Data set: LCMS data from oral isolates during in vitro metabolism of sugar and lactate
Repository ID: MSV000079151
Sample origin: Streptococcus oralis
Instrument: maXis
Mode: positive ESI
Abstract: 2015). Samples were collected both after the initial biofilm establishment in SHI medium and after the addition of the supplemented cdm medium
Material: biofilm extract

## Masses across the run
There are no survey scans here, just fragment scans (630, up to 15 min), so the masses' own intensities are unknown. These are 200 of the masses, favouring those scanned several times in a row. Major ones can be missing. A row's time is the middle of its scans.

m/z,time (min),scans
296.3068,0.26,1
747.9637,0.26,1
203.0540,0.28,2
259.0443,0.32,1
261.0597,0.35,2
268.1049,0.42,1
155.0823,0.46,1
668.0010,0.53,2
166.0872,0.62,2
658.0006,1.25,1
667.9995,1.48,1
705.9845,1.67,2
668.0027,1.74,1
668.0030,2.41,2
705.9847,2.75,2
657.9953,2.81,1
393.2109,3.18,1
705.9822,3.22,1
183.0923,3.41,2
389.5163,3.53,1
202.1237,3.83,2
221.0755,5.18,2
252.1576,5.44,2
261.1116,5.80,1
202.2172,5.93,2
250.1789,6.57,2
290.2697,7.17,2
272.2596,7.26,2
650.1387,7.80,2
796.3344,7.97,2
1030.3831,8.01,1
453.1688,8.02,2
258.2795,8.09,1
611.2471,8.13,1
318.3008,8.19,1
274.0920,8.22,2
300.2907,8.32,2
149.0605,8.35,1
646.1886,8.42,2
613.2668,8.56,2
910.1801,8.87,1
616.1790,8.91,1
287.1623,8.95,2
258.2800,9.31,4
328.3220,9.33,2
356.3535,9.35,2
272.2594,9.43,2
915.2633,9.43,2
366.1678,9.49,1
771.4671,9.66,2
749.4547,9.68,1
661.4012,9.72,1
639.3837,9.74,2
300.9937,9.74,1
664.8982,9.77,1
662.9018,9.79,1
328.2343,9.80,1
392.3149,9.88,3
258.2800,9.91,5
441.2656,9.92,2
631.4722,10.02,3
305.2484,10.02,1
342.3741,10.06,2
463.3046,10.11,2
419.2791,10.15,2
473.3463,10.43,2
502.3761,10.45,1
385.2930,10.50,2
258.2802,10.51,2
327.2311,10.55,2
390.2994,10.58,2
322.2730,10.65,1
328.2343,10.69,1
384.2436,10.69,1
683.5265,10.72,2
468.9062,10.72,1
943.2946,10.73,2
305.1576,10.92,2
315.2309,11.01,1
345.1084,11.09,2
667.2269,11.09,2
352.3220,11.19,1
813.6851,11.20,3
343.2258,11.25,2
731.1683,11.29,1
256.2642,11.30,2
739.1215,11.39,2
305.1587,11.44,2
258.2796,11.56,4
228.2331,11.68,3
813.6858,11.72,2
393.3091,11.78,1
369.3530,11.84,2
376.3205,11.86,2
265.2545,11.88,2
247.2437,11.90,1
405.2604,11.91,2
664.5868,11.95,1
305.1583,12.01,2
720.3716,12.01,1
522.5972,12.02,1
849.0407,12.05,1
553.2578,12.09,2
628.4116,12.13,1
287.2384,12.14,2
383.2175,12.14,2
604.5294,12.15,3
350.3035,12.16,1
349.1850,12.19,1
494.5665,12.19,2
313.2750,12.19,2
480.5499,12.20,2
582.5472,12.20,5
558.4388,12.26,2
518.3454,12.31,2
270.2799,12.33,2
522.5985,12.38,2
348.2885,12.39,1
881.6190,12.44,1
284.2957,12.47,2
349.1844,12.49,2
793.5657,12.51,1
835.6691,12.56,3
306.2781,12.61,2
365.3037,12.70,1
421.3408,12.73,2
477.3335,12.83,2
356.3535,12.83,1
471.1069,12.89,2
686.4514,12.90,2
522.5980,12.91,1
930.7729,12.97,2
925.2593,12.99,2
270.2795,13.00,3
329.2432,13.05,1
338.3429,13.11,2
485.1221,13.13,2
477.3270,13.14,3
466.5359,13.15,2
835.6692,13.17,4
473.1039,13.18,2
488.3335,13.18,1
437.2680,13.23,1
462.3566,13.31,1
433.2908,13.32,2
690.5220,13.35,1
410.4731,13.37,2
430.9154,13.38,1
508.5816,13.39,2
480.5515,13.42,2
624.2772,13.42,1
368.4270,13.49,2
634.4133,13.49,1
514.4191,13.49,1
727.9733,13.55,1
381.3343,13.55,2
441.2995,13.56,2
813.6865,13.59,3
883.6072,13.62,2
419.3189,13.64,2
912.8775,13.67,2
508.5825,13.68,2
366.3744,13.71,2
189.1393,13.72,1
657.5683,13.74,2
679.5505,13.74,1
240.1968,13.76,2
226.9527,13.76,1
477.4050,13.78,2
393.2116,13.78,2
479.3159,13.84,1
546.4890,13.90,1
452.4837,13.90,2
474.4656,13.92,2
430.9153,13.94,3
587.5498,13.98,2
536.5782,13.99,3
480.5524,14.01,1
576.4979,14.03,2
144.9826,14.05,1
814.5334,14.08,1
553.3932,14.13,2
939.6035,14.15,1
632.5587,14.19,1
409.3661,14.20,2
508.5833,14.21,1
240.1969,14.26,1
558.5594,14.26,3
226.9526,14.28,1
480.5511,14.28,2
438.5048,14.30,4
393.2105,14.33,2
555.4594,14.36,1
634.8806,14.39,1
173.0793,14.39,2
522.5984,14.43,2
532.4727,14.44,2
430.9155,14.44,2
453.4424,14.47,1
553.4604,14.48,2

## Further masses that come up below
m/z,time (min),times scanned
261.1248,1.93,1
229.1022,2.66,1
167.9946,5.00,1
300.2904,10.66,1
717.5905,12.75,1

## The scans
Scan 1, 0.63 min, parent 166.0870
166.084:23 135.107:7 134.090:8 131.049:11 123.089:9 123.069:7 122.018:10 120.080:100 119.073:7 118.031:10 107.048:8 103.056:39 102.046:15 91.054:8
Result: C9H12NO2+; most likely C9H11NO2 as [M+H]+. No structure assigned. Estimated probability 0.90.
Peaks:
- 166.084: C9H12NO2+ precursor
- 131.049: C9H7O+ loss of H2O + NH3
- 120.080: C8H10N+ loss of CH2O2
- 107.048: C7H7O+ loss of C2H5NO
- 103.056: C8H7+ loss of CH5NO2
- 91.054: C7H7+ loss of C2H5NO2
Possible structures (probability):
- Phenylalanine, NC(Cc1ccccc1)C(=O)O as [M+H]+, p=0.09
- Cinnamic acid, O=C(O)C=Cc1ccccc1 as [M+NH4]+, p=0.08
- something else, p=0.83

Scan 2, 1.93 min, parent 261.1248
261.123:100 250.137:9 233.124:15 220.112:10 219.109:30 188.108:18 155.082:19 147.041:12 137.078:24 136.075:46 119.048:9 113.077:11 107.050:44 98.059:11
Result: [M+H]+ of C14H16N2O3; a weak lead is cyclo(tyrosyl-prolyl), O=C1NC(Cc2ccc(O)cc2)C(=O)N2CCCC12 or something close to it.

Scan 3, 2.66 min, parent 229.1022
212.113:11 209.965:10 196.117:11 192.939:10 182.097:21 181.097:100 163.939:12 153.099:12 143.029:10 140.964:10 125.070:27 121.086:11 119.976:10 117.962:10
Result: [M+H]+ of C10H16N2O2S; a weak lead is cyclo(methionylpropyl), CSCCC1NC(=O)C2CCCN2C1=O or something close to it. This scan alone may not settle the call. Estimated probability 0.55.
Peaks:
- 181.097: C9H13N2O2+ loss of CH4S
- 125.070: C6H9N2O+

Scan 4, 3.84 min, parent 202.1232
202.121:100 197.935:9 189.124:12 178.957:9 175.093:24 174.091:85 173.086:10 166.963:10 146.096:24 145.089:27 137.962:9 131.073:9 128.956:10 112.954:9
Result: C13H16NO+; most likely C13H15NO as [M+H]+. No structure assigned. Estimated probability 0.81.
Peaks:
- 202.121: C13H16NO+ precursor
- 174.091: C11H12NO+ loss of C2H4
- 146.096: C10H12N+ loss of C3H4O
Possible structures for C13H15NO [M+H]+ (probability):
- 6-ethoxy-2,4-dimethylquinoline, CCOc1ccc2nc(C)cc(C)c2c1, p=0.29
- something else, p=0.71

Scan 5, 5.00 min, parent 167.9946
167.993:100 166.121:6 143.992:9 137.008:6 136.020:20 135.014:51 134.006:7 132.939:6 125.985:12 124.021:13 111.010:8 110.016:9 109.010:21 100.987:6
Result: Likely 2-Mercaptobenzothiazole, Sc1nc2ccccc2s1 (C7H5NS2, [M+H]+). This scan alone may not settle the call. Estimated probability 0.81.
Peaks:
- 167.993: C7H6NS2+ precursor
- 136.020: C7H6NS+ loss of S
- 134.006: C7H4NS+ loss of H2S
- 124.021: C6H6NS+ loss of CS
- 109.010: C6H5S+ loss of CHNS
Possible structures for C7H5NS2 [M+H]+ (probability):
- 2-Mercaptobenzothiazole, Sc1nc2ccccc2s1, p=0.81
- something else, p=0.19

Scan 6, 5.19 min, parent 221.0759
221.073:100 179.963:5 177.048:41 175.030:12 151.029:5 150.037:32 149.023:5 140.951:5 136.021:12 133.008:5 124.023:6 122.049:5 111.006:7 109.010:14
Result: Likely 2-(4-Morpholinyl)benzothiazole, c1ccc2sc(N3CCOCC3)nc2c1 (C11H12N2OS, [M+H]+). Estimated probability 0.89.
Peaks:
- 221.073: C11H13N2OS+ precursor
- 177.048: C9H9N2S+ loss of C2H4O
- 175.030: C9H7N2S+ loss of C2H6O
- 150.037: C8H8NS+ loss of C3H5NO
- 136.021: C7H6NS+ loss of C4H7NO
- 124.023: C6H6NS+ loss of C5H7NO
- 109.010: C6H5S+
Possible structures for C11H12N2OS [M+H]+ (probability):
- 2-(4-Morpholinyl)benzothiazole, c1ccc2sc(N3CCOCC3)nc2c1, p=0.89
- something else, p=0.11

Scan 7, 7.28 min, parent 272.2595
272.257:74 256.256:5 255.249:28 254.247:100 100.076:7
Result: C16H34NO2+; most likely C16H33NO2 as [M+H]+. No structure assigned. This scan alone may not settle the call. Estimated probability 0.92.
Peaks:
- 272.257: C16H34NO2+ precursor
- 254.247: C16H32NO+ loss of H2O
- 100.076: C5H10NO+

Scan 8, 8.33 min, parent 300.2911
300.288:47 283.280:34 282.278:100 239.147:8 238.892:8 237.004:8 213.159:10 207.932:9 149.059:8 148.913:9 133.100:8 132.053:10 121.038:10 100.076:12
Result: C18H38NO2+; most likely C18H37NO2 as [M+H]+. No structure assigned. Estimated probability 0.92.
Peaks:
- 300.288: C18H38NO2+ precursor
- 282.278: C18H36NO+ loss of H2O
- 133.100: C10H13+
- 100.076: C5H10NO+

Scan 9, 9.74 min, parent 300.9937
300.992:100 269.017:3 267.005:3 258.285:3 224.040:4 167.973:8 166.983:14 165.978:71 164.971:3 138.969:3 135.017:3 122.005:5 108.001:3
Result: C14H9N2S3+; most likely C14H8N2S3 as [M+H]+. No structure assigned. This scan alone may not settle the call. Estimated probability 0.86.
Peaks:
- 300.992: C14H9N2S3+ precursor
- 165.978: C7H4NS2+
- 122.005: C6H4NS+

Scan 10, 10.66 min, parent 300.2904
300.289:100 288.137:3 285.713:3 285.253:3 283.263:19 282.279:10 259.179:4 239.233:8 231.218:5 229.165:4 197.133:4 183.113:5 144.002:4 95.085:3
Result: [M+H]+ of C18H37NO2; a weak lead is Palmitoylethanolamide, CCCCCCCCCCCCCCCC(=O)NCCO or something close to it.

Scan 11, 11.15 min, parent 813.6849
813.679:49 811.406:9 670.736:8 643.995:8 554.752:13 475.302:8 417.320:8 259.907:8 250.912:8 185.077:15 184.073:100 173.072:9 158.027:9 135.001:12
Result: sphingomyelin; SM 42:2;O2; C47H93N2O6P; [M+H]+.
Peaks:
- 813.679: C47H94N2O6P+ precursor
- 184.073: C5H15NO4P+

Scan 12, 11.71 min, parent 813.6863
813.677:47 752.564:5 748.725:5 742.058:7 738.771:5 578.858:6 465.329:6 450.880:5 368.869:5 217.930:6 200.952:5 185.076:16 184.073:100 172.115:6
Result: Fragments are those of a sphingomyelin. Mass fits SM 42:2;O2, C47H93N2O6P, as [M+H]+.
Peaks:
- 813.677: C47H94N2O6P+ precursor
- 465.329: C24H50O6P+
- 184.073: C5H15NO4P+

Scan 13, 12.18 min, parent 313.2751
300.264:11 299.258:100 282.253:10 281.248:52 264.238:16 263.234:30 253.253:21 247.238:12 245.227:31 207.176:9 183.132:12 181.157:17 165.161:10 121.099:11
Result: C19H37O3+; most likely C19H36O3 as [M+H]+. No structure assigned. Estimated probability 0.87.
Peaks:
- 299.258: C18H35O3+ loss of CH2
- 281.248: C18H33O2+ loss of CH4O
- 263.234: C18H31O+
- 253.253: C17H33O+ loss of C2H4O2
- 245.227: C18H29+
- 181.157: C12H21O+
- 121.099: C9H13+

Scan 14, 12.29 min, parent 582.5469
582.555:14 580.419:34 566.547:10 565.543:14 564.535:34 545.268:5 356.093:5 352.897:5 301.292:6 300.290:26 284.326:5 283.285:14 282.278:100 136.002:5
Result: C36H72NO4+; most likely C36H71NO4 as [M+H]+. No structure assigned. Estimated probability 0.92.
Peaks:
- 564.535: C36H70NO3+ loss of H2O
- 300.290: C18H38NO2+
- 282.278: C18H36NO+

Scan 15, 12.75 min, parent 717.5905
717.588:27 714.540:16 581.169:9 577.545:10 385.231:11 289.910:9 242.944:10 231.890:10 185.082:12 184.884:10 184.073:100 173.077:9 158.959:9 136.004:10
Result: Fragments are those of a sphingomyelin. Mass fits SM 35:1;O2, C40H81N2O6P, as [M+H]+.
Peaks:
- 717.588: C40H82N2O6P+ precursor
- 184.073: C5H15NO4P+

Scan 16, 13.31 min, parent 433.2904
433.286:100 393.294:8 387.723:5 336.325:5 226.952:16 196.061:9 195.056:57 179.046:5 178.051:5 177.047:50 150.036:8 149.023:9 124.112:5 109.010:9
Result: C25H41N2O2S+; most likely C25H40N2O2S as [M+H]+. No structure assigned.

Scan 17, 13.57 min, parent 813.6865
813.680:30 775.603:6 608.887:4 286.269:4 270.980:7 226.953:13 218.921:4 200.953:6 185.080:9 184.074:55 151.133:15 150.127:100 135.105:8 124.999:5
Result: Lipid: SM 42:2;O2 (C47H93N2O6P, [M+H]+). Only the total of carbons and double bonds is known.
Peaks:
- 150.127: C10H16N+

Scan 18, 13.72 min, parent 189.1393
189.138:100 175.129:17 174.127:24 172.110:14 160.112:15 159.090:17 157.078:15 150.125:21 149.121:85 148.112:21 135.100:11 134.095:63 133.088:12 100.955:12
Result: C12H17N2+; most likely C12H16N2 as [M+H]+. No structure assigned. Estimated probability 0.91.
Peaks:
- 189.138: C12H17N2+ precursor
- 172.110: C12H14N+ loss of NH3
- 160.112: C11H14N+ loss of CH3N
- 159.090: C10H11N2+ loss of C2H6
- 148.112: C10H14N+ loss of C2H3N
- 134.095: C9H12N+ loss of C3H5N
Possible structures for C12H16N2 [M+H]+ (probability):
- Ipidacrine, Nc1c2c(nc3c1CCC3)CCCC2, p=0.44
- 2-(2,3,5,6-tetramethylanilino)acetonitrile, Cc1cc(C)c(C)c(NCC#N)c1C, p=0.04
- something else, p=0.52

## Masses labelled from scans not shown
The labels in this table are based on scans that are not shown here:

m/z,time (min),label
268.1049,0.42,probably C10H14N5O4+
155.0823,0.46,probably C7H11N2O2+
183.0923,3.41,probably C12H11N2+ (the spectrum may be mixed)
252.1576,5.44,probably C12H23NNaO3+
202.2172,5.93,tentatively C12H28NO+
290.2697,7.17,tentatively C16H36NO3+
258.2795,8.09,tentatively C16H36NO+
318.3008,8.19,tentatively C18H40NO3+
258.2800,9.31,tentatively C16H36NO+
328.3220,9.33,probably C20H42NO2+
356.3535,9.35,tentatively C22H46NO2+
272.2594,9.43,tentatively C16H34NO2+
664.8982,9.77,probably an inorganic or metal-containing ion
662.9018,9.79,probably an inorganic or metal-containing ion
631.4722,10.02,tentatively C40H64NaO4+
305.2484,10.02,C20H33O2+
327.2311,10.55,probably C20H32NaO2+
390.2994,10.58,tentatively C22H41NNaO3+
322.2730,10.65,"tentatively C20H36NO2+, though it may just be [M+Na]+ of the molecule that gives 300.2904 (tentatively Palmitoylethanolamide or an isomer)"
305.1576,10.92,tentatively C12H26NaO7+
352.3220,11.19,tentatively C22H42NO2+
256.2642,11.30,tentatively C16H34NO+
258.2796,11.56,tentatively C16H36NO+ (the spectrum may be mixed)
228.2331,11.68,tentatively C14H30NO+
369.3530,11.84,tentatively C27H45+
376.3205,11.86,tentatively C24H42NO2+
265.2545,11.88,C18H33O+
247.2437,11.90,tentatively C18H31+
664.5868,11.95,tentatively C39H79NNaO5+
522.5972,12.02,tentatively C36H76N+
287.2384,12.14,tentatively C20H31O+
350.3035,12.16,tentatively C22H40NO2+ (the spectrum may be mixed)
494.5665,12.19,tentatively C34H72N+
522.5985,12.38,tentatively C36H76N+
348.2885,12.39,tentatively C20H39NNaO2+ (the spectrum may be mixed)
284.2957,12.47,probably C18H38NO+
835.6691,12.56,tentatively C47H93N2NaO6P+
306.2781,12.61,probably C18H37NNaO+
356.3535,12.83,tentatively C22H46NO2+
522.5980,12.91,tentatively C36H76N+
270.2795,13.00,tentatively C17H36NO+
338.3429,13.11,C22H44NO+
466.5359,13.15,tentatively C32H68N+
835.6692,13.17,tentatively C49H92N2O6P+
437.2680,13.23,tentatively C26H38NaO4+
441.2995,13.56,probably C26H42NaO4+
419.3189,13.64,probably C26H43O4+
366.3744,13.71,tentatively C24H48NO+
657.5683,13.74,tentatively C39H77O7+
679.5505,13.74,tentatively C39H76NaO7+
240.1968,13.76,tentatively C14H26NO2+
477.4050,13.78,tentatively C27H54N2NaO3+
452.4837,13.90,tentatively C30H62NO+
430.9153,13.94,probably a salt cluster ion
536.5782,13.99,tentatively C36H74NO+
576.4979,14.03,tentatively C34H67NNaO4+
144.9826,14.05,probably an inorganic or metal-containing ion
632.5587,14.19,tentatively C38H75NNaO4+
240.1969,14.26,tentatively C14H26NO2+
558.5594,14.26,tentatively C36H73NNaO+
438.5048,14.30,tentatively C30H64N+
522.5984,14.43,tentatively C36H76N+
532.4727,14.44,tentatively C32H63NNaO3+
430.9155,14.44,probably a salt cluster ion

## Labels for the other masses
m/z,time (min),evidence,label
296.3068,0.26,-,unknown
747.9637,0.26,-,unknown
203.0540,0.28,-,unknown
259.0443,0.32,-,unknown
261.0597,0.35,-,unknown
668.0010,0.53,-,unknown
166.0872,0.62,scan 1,probably C9H11NO2 [M+H]+
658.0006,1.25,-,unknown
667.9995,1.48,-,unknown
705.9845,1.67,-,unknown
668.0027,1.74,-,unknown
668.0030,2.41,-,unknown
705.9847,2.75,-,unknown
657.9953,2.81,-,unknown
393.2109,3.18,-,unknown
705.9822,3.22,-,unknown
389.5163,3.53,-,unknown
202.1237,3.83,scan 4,probably C13H15NO [M+H]+
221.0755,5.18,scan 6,"likely 2-(4-Morpholinyl)benzothiazole, C11H12N2OS [M+H]+, usually a lab contaminant"
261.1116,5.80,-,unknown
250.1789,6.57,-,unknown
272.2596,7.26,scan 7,probably C16H33NO2 [M+H]+
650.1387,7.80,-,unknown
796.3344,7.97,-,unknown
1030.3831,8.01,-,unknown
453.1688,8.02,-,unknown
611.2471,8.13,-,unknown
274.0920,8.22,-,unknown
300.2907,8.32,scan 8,probably C18H37NO2 [M+H]+
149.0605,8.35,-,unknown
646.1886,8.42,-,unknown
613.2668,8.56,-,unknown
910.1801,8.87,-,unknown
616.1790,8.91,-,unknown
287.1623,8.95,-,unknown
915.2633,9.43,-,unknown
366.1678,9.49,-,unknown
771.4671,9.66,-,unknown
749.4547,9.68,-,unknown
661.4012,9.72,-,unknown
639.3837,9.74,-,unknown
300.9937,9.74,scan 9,probably C14H8N2S3 [M+H]+
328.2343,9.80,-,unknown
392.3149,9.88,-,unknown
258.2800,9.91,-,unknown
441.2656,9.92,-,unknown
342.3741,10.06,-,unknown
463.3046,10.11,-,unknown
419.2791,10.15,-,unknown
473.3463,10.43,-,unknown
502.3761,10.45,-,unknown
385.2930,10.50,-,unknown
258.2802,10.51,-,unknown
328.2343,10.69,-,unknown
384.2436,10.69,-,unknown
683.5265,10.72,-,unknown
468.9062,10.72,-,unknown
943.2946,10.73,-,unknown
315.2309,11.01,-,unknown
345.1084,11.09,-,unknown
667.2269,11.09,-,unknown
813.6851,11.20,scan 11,"SM 42:2;O2, C47H93N2O6P [M+H]+"
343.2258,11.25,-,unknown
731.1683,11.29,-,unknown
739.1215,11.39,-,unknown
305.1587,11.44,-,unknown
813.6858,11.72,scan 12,"SM 42:2;O2, C47H93N2O6P [M+H]+"
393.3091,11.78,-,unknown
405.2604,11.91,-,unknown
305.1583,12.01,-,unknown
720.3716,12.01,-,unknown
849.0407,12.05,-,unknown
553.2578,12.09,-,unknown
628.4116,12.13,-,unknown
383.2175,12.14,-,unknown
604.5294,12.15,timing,probably [M+Na]+ of the molecule that gives 582.5472 (C36H71NO4)
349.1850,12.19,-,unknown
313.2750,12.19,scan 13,probably C19H36O3 [M+H]+
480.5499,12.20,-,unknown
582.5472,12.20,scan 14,probably C36H71NO4 [M+H]+
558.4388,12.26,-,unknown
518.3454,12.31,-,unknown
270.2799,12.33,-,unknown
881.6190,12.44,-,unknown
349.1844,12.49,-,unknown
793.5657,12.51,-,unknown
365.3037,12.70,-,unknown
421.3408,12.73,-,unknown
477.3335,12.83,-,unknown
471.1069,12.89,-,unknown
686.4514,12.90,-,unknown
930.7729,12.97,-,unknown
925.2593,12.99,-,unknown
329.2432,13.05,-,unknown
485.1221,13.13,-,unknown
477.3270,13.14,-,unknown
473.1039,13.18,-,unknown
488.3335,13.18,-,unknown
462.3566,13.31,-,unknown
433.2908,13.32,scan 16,probably C25H40N2O2S [M+H]+
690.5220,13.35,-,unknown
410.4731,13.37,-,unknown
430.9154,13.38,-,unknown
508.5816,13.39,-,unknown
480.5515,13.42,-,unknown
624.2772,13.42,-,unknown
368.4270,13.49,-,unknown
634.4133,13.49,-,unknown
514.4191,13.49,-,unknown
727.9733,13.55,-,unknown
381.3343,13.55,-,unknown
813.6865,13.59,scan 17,"SM 42:2;O2, C47H93N2O6P [M+H]+"
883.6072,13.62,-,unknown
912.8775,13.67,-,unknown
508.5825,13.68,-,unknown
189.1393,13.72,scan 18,probably C12H16N2 [M+H]+
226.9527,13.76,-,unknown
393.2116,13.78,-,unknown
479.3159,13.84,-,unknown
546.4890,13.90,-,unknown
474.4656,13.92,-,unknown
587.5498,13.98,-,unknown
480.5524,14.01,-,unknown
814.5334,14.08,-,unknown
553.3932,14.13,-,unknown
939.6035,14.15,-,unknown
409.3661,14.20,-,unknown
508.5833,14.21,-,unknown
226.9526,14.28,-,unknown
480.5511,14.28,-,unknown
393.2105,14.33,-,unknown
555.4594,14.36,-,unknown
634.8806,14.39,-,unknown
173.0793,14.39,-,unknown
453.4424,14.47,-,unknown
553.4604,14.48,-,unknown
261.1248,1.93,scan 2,"tentatively cyclo(tyrosyl-prolyl) or an isomer, C14H16N2O3 [M+H]+"
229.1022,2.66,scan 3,"tentatively cyclo(methionylpropyl) or an isomer, C10H16N2O2S [M+H]+"
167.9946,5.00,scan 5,"likely 2-Mercaptobenzothiazole, C7H5NS2 [M+H]+, usually a lab contaminant"
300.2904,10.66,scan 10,"tentatively Palmitoylethanolamide or an isomer, C18H37NO2 [M+H]+"
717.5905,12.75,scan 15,"SM 35:1;O2, C40H81N2O6P [M+H]+"

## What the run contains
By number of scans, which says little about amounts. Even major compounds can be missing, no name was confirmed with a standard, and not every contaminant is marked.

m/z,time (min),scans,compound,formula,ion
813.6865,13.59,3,SM 42:2;O2,C47H93N2O6P,[M+H]+
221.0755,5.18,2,"likely 2-(4-Morpholinyl)benzothiazole, usually a lab contaminant",C11H12N2OS,[M+H]+
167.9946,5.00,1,"likely 2-Mercaptobenzothiazole, usually a lab contaminant",C7H5NS2,[M+H]+
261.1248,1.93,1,tentatively cyclo(tyrosyl-prolyl) or an isomer,C14H16N2O3,[M+H]+
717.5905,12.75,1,SM 35:1;O2,C40H81N2O6P,[M+H]+
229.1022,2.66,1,tentatively cyclo(methionylpropyl) or an isomer,C10H16N2O2S,[M+H]+
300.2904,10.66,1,tentatively Palmitoylethanolamide or an isomer,C18H37NO2,[M+H]+